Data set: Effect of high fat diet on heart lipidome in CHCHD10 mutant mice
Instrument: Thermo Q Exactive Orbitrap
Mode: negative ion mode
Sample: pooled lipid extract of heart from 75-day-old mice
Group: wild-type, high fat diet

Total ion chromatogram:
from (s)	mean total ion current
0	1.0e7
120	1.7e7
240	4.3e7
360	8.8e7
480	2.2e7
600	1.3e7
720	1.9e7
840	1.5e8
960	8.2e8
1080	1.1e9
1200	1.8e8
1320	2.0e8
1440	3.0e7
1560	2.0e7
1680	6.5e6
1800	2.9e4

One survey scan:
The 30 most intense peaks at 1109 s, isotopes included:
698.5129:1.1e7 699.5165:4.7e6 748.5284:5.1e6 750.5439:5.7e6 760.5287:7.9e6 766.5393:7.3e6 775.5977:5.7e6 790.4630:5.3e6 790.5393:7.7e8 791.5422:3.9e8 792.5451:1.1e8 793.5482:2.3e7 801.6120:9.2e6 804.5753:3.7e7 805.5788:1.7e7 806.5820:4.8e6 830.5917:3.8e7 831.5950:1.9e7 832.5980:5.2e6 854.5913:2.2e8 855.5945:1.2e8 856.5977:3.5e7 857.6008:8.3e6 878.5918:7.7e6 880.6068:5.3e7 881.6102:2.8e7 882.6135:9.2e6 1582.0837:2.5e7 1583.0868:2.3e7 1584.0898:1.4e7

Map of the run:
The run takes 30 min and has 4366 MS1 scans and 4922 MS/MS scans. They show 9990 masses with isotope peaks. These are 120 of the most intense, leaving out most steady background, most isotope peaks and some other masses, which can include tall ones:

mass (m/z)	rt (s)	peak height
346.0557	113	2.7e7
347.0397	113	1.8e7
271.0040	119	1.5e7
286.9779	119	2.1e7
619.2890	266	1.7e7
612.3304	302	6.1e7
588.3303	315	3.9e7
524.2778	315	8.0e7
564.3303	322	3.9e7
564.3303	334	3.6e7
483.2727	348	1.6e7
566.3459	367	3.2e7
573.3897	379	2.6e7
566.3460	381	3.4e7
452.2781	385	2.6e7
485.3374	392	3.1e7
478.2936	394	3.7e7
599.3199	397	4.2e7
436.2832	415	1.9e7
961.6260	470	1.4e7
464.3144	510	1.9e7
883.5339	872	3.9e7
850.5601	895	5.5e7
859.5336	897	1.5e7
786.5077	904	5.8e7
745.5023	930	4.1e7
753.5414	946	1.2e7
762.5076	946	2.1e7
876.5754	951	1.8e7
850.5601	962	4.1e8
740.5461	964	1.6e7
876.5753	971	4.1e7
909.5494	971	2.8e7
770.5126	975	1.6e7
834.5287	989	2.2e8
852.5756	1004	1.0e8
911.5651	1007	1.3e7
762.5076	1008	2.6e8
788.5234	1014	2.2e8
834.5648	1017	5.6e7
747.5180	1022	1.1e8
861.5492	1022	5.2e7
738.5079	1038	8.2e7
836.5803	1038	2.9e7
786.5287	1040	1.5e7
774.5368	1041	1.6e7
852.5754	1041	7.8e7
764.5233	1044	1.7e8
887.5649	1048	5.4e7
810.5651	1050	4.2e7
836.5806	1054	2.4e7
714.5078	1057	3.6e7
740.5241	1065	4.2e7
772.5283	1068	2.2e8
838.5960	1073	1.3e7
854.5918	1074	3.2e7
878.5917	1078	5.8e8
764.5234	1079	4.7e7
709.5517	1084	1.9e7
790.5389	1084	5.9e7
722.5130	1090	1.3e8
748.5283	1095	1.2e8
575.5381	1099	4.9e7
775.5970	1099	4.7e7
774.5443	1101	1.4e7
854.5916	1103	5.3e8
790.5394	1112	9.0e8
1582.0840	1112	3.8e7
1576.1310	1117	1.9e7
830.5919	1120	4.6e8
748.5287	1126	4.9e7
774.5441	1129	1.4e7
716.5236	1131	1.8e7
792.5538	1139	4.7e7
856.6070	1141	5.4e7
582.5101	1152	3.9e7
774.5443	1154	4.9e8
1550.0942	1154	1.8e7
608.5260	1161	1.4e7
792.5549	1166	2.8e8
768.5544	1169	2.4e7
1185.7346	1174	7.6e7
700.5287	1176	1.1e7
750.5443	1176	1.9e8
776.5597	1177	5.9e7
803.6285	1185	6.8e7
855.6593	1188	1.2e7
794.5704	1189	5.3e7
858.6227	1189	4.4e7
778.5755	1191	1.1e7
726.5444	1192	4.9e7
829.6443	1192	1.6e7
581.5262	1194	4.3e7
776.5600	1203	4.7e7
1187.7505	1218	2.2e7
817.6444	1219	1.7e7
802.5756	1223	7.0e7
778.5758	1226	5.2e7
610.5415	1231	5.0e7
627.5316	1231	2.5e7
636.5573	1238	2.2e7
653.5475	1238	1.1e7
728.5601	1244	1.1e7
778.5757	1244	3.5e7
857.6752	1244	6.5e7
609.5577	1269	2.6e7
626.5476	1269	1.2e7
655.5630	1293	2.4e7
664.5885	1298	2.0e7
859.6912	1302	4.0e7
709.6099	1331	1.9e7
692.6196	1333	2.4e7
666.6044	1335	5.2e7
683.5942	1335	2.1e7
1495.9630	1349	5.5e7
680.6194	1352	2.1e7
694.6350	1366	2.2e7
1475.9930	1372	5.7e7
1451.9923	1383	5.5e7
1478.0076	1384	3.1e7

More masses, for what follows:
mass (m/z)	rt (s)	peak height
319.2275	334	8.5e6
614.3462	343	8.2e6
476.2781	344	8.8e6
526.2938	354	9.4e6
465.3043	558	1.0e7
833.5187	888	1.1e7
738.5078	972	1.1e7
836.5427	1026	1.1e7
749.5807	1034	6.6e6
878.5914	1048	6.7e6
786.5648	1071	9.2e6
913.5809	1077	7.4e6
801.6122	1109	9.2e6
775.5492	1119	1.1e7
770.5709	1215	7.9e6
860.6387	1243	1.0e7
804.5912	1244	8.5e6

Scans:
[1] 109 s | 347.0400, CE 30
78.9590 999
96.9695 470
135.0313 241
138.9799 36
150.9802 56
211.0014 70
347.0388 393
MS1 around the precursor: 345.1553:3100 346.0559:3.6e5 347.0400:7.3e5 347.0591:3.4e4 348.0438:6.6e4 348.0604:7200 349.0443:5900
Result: Putatively Inosine-5'-monophosphate (C10H13N4O8P, [M-H]-): O=c1[nH]cnc2c1ncn2C1OC(COP(=O)(O)O)C(O)C1O.
Annotated peaks: m/z 347.0388 C10H12N4O8P- (precursor) | m/z 211.0014 C5H8O7P- from *C1OC(COP(=O)(O)O)C(O)C1O | m/z 150.9802 C3H4O5P- loss of C7H8N4O3 | m/z 138.9799 C2H4O5P- | m/z 135.0313 C5H3N4O- from *n1cnc2c(=O)[nH]cnc21 | m/z 96.9695 H2O4P- dihydrogen phosphate | m/z 78.9590 O3P- metaphosphate

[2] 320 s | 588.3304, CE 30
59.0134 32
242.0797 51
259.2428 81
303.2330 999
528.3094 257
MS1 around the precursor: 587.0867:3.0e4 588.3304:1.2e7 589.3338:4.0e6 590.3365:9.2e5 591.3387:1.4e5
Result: Fragments are those of a lysophosphatidylcholine. Mass fits LPC 20:4, C28H50NO7P, as [M+HCOO]-. The chain is known only by its carbons and double bonds.
Annotated peaks: m/z 528.3094 C27H47NO7P- loss of C2H4O2 | m/z 303.2330 C20H31O2- | m/z 259.2428 C19H31- | m/z 242.0797 C7H17NO6P-

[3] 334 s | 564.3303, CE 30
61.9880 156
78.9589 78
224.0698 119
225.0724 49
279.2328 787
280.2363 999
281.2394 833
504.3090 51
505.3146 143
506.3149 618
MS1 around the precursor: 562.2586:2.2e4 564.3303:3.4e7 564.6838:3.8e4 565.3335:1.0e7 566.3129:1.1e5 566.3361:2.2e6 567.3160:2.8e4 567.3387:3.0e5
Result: Lipid: LPC 18:2 (C26H50NO7P, [M+HCOO]-).
Annotated peaks: m/z 504.3090 C25H47NO7P- loss of C2H4O2 | m/z 279.2328 C18H31O2- | m/z 224.0698 C7H15NO5P- | m/z 78.9589 O3P-

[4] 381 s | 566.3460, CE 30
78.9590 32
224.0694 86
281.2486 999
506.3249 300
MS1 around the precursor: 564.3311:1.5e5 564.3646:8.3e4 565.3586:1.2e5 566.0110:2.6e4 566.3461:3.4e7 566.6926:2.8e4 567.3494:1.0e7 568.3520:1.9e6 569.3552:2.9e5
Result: lysophosphatidylcholine; LPC 18:1; C26H52NO7P; [M+HCOO]-. The chain is known only by its carbons and double bonds.
Annotated peaks: m/z 506.3249 C25H49NO7P- loss of C2H4O2 | m/z 281.2486 C18H33O2- | m/z 224.0694 C7H15NO5P-

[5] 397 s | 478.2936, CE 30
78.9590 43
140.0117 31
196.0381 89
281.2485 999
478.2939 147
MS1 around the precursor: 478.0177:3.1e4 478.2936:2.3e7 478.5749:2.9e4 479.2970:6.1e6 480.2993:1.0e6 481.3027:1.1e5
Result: lysophosphatidylethanolamine; LPE 18:1; C23H46NO7P; [M-H]-.
Annotated peaks: m/z 478.2939 C23H45NO7P- (precursor) | m/z 281.2485 C18H33O2- loss of C5H12NO5P | m/z 196.0381 C5H11NO5P- | m/z 78.9590 O3P-

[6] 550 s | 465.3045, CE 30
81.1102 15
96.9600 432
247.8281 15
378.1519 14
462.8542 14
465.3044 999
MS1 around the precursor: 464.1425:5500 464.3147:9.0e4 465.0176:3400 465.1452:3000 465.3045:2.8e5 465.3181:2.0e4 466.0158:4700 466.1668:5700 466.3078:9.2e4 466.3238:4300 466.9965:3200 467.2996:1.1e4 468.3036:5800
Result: Tentatively cholesterol sulfate, CC(C)CCCC(C)C1CCC2C3CC=C4CC(OS(=O)(=O)O)CCC4(C)C3CCC12C or a related isomer (C27H46O4S, [M-H]-). Class: Steroids and steroid derivatives.
Annotated peaks: m/z 465.3044 C27H45O4S- (precursor) | m/z 96.9600 HO4S-
Possible structures for C27H46O4S [M-H]- (probability): 0.48 cholesterol sulfate, CC(C)CCCC(C)C1CCC2C3CC=C4CC(OS(=O)(=O)O)CCC4(C)C3CCC12C | 0.06 CC(CCC(C)(C)C)C1CCC2C3CC=C4CC(OS(=O)(=O)O)CCC4(C)C3CCC12C | 0.05 CC(C)CCCC(C)C1CC2C3CC=C4CC(OS(=O)(=O)O)CCC4(C)C3CCC2(C)C1 | 0.05 5a-cholest-7-en-3b-ol sulfate, CC(C)CCCC(C)C1CCC2C3=CCC4CC(OS(=O)(=O)O)CCC4(C)C3CCC21C | 0.36 none of these

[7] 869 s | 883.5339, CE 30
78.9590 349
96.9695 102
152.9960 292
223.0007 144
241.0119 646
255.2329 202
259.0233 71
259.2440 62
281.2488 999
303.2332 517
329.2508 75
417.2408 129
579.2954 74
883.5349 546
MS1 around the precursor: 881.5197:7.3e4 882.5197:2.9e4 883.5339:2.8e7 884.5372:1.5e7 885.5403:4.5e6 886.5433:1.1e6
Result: PI 18:1_20:4, C47H81O13P, [M-H]-; phosphatidylinositol by its class-specific fragments.
Annotated peaks: m/z 883.5349 C47H80O13P- (precursor) | m/z 579.2954 C27H48O11P- | m/z 417.2408 C21H38O6P- | m/z 303.2332 C20H31O2- | m/z 281.2488 C18H33O2- | m/z 259.2440 C19H31- | m/z 259.0233 C6H12O9P- | m/z 255.2329 C16H31O2- | m/z 241.0119 C6H10O8P- | m/z 223.0007 C6H8O7P- | m/z 152.9960 C3H6O5P- | m/z 96.9695 H2O4P- | m/z 78.9590 O3P-

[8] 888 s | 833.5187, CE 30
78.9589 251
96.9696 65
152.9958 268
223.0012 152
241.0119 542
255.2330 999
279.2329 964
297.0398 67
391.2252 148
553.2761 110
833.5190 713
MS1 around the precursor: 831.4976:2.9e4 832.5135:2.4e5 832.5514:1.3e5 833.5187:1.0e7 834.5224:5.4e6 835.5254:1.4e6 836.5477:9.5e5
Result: The fragments point to phosphatidylinositol: PI 16:0_18:2, C43H79O13P, [M-H]-.
Annotated peaks: m/z 833.5190 C43H78O13P- (precursor) | m/z 391.2252 C19H36O6P- | m/z 297.0398 C16H9O6- | m/z 279.2329 C18H31O2- | m/z 255.2330 C16H31O2- | m/z 241.0119 C6H10O8P- | m/z 223.0012 C6H8O7P- | m/z 152.9958 C3H6O5P- | m/z 96.9696 H2O4P- | m/z 78.9589 O3P-

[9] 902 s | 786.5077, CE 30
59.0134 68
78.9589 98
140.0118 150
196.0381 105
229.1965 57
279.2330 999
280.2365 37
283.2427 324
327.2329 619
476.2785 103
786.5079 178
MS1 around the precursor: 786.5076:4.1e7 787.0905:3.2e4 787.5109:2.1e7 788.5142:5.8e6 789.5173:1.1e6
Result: Fragments are those of a phosphatidylethanolamine. Mass fits PE 18:2_22:6, C45H74NO8P, as [M-H]-.
Annotated peaks: m/z 786.5079 C45H73NO8P- (precursor) | m/z 476.2785 C23H43NO7P- | m/z 327.2329 C22H31O2- | m/z 283.2427 C21H31- | m/z 279.2330 C18H31O2- | m/z 229.1965 C17H25- | m/z 196.0381 C5H11NO5P- | m/z 140.0118 C2H7NO4P- | m/z 78.9589 O3P- | m/z 59.0134 C2H3O2-

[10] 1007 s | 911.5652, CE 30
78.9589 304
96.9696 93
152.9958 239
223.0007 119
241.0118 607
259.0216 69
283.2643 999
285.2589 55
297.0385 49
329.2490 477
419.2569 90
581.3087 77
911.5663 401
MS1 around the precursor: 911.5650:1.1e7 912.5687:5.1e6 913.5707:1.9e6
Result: Lipid: PI 18:0_22:5 (C49H85O13P, [M-H]-).
Annotated peaks: m/z 911.5663 C49H84O13P- (precursor) | m/z 581.3087 C27H50O11P- | m/z 419.2569 C21H40O6P- | m/z 329.2490 C22H33O2- | m/z 297.0385 C9H14O9P- | m/z 285.2589 C21H33- | m/z 283.2643 C18H35O2- | m/z 259.0216 C6H12O9P- | m/z 241.0118 C6H10O8P- | m/z 223.0007 C6H8O7P- | m/z 152.9958 C3H6O5P- | m/z 96.9696 H2O4P- | m/z 78.9589 O3P-

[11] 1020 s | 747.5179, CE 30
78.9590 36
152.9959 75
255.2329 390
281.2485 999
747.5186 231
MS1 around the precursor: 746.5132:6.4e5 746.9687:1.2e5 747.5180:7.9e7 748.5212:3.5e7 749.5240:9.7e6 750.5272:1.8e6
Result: Level 3: PG 16:0_18:1 | C40H77O10P | [M-H]-.
Annotated peaks: m/z 747.5186 C40H76O10P- (precursor) | m/z 281.2485 C18H33O2- | m/z 255.2329 C16H31O2- | m/z 152.9959 C3H6O5P-

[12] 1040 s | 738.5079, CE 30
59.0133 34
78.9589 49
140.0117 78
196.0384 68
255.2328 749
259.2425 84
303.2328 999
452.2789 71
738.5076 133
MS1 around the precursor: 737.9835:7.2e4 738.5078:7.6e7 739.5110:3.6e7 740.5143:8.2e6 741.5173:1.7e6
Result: PE 16:0_20:4, C41H74NO8P, [M-H]-; phosphatidylethanolamine by its class-specific fragments.
Annotated peaks: m/z 738.5076 C41H73NO8P- (precursor) | m/z 452.2789 C21H43NO7P- | m/z 303.2328 C20H31O2- | m/z 259.2425 C19H31- | m/z 255.2328 C16H31O2- | m/z 196.0384 C5H11NO5P- | m/z 140.0117 C2H7NO4P- | m/z 78.9589 O3P-

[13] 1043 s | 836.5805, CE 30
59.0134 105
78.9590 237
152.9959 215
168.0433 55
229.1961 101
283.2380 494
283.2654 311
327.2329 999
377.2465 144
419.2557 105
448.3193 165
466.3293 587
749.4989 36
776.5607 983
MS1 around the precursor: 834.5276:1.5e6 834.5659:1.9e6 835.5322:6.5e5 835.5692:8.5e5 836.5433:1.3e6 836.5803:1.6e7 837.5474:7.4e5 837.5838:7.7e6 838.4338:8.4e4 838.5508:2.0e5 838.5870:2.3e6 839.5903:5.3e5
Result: Tentatively the lipid PC O-38:6 (C46H82NO7P, [M+HCOO]-).
Annotated peaks: m/z 776.5607 C45H79NO7P- loss of C2H4O2 | m/z 466.3293 C23H49NO6P- | m/z 448.3193 C23H47NO5P- | m/z 419.2557 C21H40O6P- | m/z 377.2465 C19H38O5P- | m/z 327.2329 C22H31O2- | m/z 229.1961 C17H25- | m/z 168.0433 C4H11NO4P- | m/z 152.9959 C3H6O5P- | m/z 78.9590 O3P- | m/z 59.0134 C2H3O2-

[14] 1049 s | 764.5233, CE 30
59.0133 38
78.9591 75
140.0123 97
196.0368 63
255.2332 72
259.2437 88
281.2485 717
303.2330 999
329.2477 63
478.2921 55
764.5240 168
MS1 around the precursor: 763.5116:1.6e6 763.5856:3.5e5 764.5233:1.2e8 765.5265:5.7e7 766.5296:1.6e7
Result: PE 18:1_20:4, C43H76NO8P, [M-H]-; phosphatidylethanolamine by its class-specific fragments.
Annotated peaks: m/z 764.5240 C43H75NO8P- (precursor) | m/z 329.2477 C22H33O2- | m/z 303.2330 C20H31O2- | m/z 281.2485 C18H33O2- | m/z 259.2437 C19H31- | m/z 255.2332 C16H31O2- | m/z 140.0123 C2H7NO4P- | m/z 78.9591 O3P-

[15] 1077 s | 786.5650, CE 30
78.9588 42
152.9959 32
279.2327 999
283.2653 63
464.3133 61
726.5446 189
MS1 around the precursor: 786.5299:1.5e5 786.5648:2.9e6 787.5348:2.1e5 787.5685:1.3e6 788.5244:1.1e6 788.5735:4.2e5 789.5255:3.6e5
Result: [M+HCOO]- of PC O-34:3, C42H80NO7P.
Annotated peaks: m/z 726.5446 C41H77NO7P- loss of C2H4O2 | m/z 464.3133 C23H47NO6P- | m/z 279.2327 C18H31O2- | m/z 78.9588 O3P-

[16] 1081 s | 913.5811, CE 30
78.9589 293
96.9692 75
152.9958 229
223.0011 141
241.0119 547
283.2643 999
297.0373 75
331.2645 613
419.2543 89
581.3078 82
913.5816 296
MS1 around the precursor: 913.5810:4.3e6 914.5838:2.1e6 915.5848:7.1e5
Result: Lipid: PI 18:0_22:4 (C49H87O13P, [M-H]-).
Annotated peaks: m/z 913.5816 C49H86O13P- (precursor) | m/z 581.3078 C27H50O11P- | m/z 331.2645 C22H35O2- | m/z 297.0373 C9H14O9P- | m/z 283.2643 C18H35O2- | m/z 241.0119 C6H10O8P- | m/z 223.0011 C6H8O7P- | m/z 152.9958 C3H6O5P- | m/z 96.9692 H2O4P- | m/z 78.9589 O3P-

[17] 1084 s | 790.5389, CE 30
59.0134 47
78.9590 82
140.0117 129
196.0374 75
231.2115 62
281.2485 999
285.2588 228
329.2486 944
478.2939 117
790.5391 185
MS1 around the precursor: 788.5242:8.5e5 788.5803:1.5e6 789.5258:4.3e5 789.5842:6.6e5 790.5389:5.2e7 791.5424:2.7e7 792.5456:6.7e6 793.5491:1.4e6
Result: PE 18:1_22:5, C45H78NO8P, [M-H]-; phosphatidylethanolamine by its class-specific fragments.
Annotated peaks: m/z 790.5391 C45H77NO8P- (precursor) | m/z 478.2939 C23H45NO7P- | m/z 329.2486 C22H33O2- | m/z 285.2588 C21H33- | m/z 281.2485 C18H33O2- | m/z 231.2115 C17H27- | m/z 196.0374 C5H11NO5P- | m/z 140.0117 C2H7NO4P- | m/z 78.9590 O3P- | m/z 59.0134 C2H3O2-

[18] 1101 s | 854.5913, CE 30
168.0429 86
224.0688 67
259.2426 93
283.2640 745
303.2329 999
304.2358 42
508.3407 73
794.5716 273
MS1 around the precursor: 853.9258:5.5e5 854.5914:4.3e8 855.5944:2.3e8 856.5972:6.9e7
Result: phosphatidylcholine; PC 18:0_20:4; C46H84NO8P; [M+HCOO]-.
Annotated peaks: m/z 794.5716 C45H81NO8P- loss of C2H4O2 | m/z 508.3407 C25H51NO7P- | m/z 303.2329 C20H31O2- | m/z 283.2640 C18H35O2- | m/z 259.2426 C19H31- | m/z 224.0688 C7H15NO5P- | m/z 168.0429 C4H11NO4P-

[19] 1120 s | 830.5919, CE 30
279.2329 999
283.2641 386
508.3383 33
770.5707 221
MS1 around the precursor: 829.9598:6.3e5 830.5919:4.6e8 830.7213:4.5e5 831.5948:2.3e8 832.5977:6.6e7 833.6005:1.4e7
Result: The fragments point to phosphatidylcholine: PC 18:0_18:2, C44H84NO8P, [M+HCOO]-.
Annotated peaks: m/z 770.5707 C43H81NO8P- loss of C2H4O2 | m/z 283.2641 C18H35O2- | m/z 279.2329 C18H31O2-

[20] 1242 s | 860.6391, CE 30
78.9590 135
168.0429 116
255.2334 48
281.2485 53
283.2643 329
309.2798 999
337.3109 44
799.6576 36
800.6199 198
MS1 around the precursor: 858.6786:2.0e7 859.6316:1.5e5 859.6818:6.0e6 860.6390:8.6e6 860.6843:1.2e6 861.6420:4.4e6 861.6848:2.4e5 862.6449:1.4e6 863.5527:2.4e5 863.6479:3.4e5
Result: phosphatidylcholine; PC 18:0_20:1; C46H90NO8P; [M+HCOO]-.
Annotated peaks: m/z 337.3109 C22H41O2- | m/z 309.2798 C20H37O2- | m/z 283.2643 C18H35O2- | m/z 281.2485 C18H33O2- | m/z 255.2334 C16H31O2- | m/z 168.0429 C4H11NO4P- | m/z 78.9590 O3P-

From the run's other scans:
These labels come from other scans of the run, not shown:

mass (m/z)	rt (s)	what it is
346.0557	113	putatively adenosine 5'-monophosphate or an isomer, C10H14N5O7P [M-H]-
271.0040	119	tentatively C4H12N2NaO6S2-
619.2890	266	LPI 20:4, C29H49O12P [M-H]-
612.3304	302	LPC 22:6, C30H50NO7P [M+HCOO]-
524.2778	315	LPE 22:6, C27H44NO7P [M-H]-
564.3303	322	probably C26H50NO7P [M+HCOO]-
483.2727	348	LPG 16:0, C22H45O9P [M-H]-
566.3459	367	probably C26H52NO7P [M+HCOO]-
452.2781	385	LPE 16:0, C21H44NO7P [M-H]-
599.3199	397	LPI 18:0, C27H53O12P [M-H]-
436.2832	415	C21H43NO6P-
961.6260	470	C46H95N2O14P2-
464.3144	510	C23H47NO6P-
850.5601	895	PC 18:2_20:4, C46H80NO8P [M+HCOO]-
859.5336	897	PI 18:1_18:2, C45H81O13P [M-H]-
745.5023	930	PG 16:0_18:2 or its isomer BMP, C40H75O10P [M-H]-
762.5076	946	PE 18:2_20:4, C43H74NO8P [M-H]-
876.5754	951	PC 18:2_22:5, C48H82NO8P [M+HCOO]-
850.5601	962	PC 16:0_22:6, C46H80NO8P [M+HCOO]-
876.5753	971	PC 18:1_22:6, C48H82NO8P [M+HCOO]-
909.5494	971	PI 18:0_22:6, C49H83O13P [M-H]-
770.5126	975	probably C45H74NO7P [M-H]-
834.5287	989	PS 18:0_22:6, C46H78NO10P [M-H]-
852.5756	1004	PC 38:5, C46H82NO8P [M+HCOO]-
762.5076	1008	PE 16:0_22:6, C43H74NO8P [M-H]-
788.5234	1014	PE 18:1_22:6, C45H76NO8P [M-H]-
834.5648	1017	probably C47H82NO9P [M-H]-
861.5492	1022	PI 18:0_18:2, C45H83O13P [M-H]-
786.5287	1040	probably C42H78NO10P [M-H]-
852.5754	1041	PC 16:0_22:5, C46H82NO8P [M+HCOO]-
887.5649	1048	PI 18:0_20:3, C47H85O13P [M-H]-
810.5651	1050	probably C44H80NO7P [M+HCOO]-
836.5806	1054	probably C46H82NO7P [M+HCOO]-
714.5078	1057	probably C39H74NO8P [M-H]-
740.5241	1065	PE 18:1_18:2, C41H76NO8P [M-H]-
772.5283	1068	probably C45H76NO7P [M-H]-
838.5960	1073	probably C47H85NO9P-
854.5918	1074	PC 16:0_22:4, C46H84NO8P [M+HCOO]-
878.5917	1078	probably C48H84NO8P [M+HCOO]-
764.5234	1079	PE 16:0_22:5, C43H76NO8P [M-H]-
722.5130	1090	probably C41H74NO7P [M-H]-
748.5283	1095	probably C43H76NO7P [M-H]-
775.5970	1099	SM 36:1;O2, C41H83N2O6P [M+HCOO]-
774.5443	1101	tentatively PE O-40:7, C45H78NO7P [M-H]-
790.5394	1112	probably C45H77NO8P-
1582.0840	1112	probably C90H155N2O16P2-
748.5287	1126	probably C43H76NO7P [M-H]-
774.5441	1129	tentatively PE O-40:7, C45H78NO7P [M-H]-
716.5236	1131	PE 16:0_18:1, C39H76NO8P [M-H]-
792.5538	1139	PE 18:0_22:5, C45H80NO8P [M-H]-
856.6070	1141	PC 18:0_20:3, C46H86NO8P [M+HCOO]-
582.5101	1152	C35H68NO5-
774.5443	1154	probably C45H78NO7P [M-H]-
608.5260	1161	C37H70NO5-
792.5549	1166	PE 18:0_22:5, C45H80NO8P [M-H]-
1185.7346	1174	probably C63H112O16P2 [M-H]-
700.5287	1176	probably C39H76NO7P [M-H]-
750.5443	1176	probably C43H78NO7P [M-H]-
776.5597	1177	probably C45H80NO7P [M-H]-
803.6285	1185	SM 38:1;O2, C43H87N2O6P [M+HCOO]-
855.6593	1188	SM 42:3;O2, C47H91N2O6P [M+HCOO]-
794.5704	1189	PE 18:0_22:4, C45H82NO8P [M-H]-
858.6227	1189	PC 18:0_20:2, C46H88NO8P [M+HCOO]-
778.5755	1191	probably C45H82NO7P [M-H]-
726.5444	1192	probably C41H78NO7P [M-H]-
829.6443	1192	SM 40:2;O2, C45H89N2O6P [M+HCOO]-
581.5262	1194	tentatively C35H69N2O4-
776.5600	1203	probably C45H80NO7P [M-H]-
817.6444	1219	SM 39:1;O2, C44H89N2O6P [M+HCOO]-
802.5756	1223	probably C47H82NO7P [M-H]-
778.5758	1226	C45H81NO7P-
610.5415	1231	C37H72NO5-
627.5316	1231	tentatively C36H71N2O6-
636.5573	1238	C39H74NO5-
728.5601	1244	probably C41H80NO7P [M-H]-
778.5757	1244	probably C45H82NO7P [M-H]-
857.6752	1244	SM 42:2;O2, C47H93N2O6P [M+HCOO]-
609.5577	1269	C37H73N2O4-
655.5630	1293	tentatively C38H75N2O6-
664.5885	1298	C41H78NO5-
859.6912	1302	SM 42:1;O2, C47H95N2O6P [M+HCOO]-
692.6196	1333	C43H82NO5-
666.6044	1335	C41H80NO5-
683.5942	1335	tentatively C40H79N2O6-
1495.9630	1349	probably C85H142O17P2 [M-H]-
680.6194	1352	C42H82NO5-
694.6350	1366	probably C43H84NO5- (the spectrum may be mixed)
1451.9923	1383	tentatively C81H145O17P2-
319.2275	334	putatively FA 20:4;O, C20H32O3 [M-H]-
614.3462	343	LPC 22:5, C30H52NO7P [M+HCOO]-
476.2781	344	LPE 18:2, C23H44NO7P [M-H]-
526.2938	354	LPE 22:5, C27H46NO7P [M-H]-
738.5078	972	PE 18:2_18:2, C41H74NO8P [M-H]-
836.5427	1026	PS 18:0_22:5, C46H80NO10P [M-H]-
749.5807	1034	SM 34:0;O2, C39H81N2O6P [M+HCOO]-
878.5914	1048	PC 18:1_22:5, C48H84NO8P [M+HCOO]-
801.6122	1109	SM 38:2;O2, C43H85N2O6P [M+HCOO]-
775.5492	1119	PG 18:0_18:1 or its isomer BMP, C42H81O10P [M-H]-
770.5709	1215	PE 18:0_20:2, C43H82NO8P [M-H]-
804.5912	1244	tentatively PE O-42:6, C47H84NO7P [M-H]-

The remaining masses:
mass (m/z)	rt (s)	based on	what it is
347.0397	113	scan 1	putatively Inosine-5'-monophosphate, C10H13N4O8P [M-H]-
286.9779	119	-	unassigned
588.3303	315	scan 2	LPC 20:4, C28H50NO7P [M+HCOO]-
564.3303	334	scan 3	LPC 18:2, C26H50NO7P [M+HCOO]-
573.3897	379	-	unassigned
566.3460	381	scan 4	LPC 18:1, C26H52NO7P [M+HCOO]-
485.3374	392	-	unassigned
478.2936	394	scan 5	LPE 18:1, C23H46NO7P [M-H]-
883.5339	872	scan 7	PI 18:1_20:4, C47H81O13P [M-H]-
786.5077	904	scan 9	PE 18:2_22:6, C45H74NO8P [M-H]-
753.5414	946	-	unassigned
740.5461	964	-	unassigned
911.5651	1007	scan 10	PI 18:0_22:5, C49H85O13P [M-H]-
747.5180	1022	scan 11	PG 16:0_18:1 or its isomer BMP, C40H77O10P [M-H]-
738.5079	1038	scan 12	PE 16:0_20:4, C41H74NO8P [M-H]-
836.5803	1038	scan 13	tentatively PC O-38:6, C46H82NO7P [M+HCOO]-
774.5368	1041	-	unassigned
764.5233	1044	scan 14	PE 18:1_20:4, C43H76NO8P [M-H]-
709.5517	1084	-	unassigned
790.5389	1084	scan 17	PE 18:1_22:5, C45H78NO8P [M-H]-
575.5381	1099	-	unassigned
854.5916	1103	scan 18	PC 18:0_20:4, C46H84NO8P [M+HCOO]-
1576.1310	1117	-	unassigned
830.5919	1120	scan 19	PC 18:0_18:2, C44H84NO8P [M+HCOO]-
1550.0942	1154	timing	probably [2M-H]- of the molecule that gives 774.5443 (C45H78NO7P)
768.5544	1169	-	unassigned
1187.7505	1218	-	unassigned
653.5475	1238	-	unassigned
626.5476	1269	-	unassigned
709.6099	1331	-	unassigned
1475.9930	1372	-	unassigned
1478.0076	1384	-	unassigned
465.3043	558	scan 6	tentatively cholesterol sulfate or an isomer, C27H46O4S [M-H]-
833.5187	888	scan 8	PI 16:0_18:2, C43H79O13P [M-H]-
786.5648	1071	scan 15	PC O-34:3, C42H80NO7P [M+HCOO]-
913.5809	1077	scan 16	PI 18:0_22:4, C49H87O13P [M-H]-
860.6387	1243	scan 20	PC 18:0_20:1, C46H90NO8P [M+HCOO]-

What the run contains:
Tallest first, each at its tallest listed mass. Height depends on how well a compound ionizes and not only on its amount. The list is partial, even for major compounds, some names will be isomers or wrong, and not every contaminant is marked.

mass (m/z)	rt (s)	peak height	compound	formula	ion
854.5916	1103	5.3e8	PC 18:0_20:4	C46H84NO8P	[M+HCOO]-
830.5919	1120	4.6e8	PC 18:0_18:2	C44H84NO8P	[M+HCOO]-
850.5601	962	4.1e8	PC 16:0_22:6	C46H80NO8P	[M+HCOO]-
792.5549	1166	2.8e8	PE 18:0_22:5	C45H80NO8P	[M-H]-
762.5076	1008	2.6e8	PE 16:0_22:6	C43H74NO8P	[M-H]-
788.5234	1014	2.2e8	PE 18:1_22:6	C45H76NO8P	[M-H]-
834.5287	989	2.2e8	PS 18:0_22:6	C46H78NO10P	[M-H]-
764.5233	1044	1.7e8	PE 18:1_20:4	C43H76NO8P	[M-H]-
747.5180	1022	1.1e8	PG 16:0_18:1 or its isomer BMP	C40H77O10P	[M-H]-
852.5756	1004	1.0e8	PC 38:5	C46H82NO8P	[M+HCOO]-
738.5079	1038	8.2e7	PE 16:0_20:4	C41H74NO8P	[M-H]-
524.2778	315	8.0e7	LPE 22:6	C27H44NO7P	[M-H]-
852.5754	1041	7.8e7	PC 16:0_22:5	C46H82NO8P	[M+HCOO]-
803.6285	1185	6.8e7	SM 38:1;O2	C43H87N2O6P	[M+HCOO]-
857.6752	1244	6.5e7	SM 42:2;O2	C47H93N2O6P	[M+HCOO]-
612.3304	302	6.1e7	LPC 22:6	C30H50NO7P	[M+HCOO]-
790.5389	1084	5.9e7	PE 18:1_22:5	C45H78NO8P	[M-H]-
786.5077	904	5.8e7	PE 18:2_22:6	C45H74NO8P	[M-H]-
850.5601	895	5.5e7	PC 18:2_20:4	C46H80NO8P	[M+HCOO]-
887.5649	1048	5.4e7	PI 18:0_20:3	C47H85O13P	[M-H]-
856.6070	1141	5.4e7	PC 18:0_20:3	C46H86NO8P	[M+HCOO]-
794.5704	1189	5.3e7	PE 18:0_22:4	C45H82NO8P	[M-H]-
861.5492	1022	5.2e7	PI 18:0_18:2	C45H83O13P	[M-H]-
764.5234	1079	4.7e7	PE 16:0_22:5	C43H76NO8P	[M-H]-
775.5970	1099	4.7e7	SM 36:1;O2	C41H83N2O6P	[M+HCOO]-
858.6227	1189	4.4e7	PC 18:0_20:2	C46H88NO8P	[M+HCOO]-
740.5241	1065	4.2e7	PE 18:1_18:2	C41H76NO8P	[M-H]-
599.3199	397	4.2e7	LPI 18:0	C27H53O12P	[M-H]-
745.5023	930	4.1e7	PG 16:0_18:2 or its isomer BMP	C40H75O10P	[M-H]-
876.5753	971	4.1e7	PC 18:1_22:6	C48H82NO8P	[M+HCOO]-
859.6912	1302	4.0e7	SM 42:1;O2	C47H95N2O6P	[M+HCOO]-
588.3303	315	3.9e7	LPC 20:4	C28H50NO7P	[M+HCOO]-
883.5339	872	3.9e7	PI 18:1_20:4	C47H81O13P	[M-H]-
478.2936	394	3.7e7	LPE 18:1	C23H46NO7P	[M-H]-
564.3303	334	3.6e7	LPC 18:2	C26H50NO7P	[M+HCOO]-
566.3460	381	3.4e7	LPC 18:1	C26H52NO7P	[M+HCOO]-
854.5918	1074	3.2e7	PC 16:0_22:4	C46H84NO8P	[M+HCOO]-
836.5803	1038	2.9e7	tentatively PC O-38:6	C46H82NO7P	[M+HCOO]-
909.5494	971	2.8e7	PI 18:0_22:6	C49H83O13P	[M-H]-
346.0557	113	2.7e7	putatively adenosine 5'-monophosphate or an isomer	C10H14N5O7P	[M-H]-
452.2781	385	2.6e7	LPE 16:0	C21H44NO7P	[M-H]-
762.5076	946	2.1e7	PE 18:2_20:4	C43H74NO8P	[M-H]-
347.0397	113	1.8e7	putatively Inosine-5'-monophosphate	C10H13N4O8P	[M-H]-
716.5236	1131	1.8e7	PE 16:0_18:1	C39H76NO8P	[M-H]-
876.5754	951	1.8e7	PC 18:2_22:5	C48H82NO8P	[M+HCOO]-
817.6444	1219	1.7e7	SM 39:1;O2	C44H89N2O6P	[M+HCOO]-
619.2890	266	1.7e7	LPI 20:4	C29H49O12P	[M-H]-
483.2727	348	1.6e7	LPG 16:0	C22H45O9P	[M-H]-
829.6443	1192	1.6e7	SM 40:2;O2	C45H89N2O6P	[M+HCOO]-
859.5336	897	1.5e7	PI 18:1_18:2	C45H81O13P	[M-H]-
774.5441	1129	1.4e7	tentatively PE O-40:7	C45H78NO7P	[M-H]-
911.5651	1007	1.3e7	PI 18:0_22:5	C49H85O13P	[M-H]-
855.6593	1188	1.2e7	SM 42:3;O2	C47H91N2O6P	[M+HCOO]-
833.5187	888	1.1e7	PI 16:0_18:2	C43H79O13P	[M-H]-
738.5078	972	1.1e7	PE 18:2_18:2	C41H74NO8P	[M-H]-
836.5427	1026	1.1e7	PS 18:0_22:5	C46H80NO10P	[M-H]-
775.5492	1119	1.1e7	PG 18:0_18:1 or its isomer BMP	C42H81O10P	[M-H]-
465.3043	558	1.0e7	tentatively cholesterol sulfate or an isomer	C27H46O4S	[M-H]-
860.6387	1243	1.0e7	PC 18:0_20:1	C46H90NO8P	[M+HCOO]-
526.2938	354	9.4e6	LPE 22:5	C27H46NO7P	[M-H]-
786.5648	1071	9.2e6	PC O-34:3	C42H80NO7P	[M+HCOO]-
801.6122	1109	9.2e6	SM 38:2;O2	C43H85N2O6P	[M+HCOO]-
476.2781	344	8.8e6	LPE 18:2	C23H44NO7P	[M-H]-
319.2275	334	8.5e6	putatively FA 20:4;O	C20H32O3	[M-H]-
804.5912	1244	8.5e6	tentatively PE O-42:6	C47H84NO7P	[M-H]-
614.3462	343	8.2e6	LPC 22:5	C30H52NO7P	[M+HCOO]-
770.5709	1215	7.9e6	PE 18:0_20:2	C43H82NO8P	[M-H]-
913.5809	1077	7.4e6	PI 18:0_22:4	C49H87O13P	[M-H]-
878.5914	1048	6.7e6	PC 18:1_22:5	C48H84NO8P	[M+HCOO]-
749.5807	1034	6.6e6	SM 34:0;O2	C39H81N2O6P	[M+HCOO]-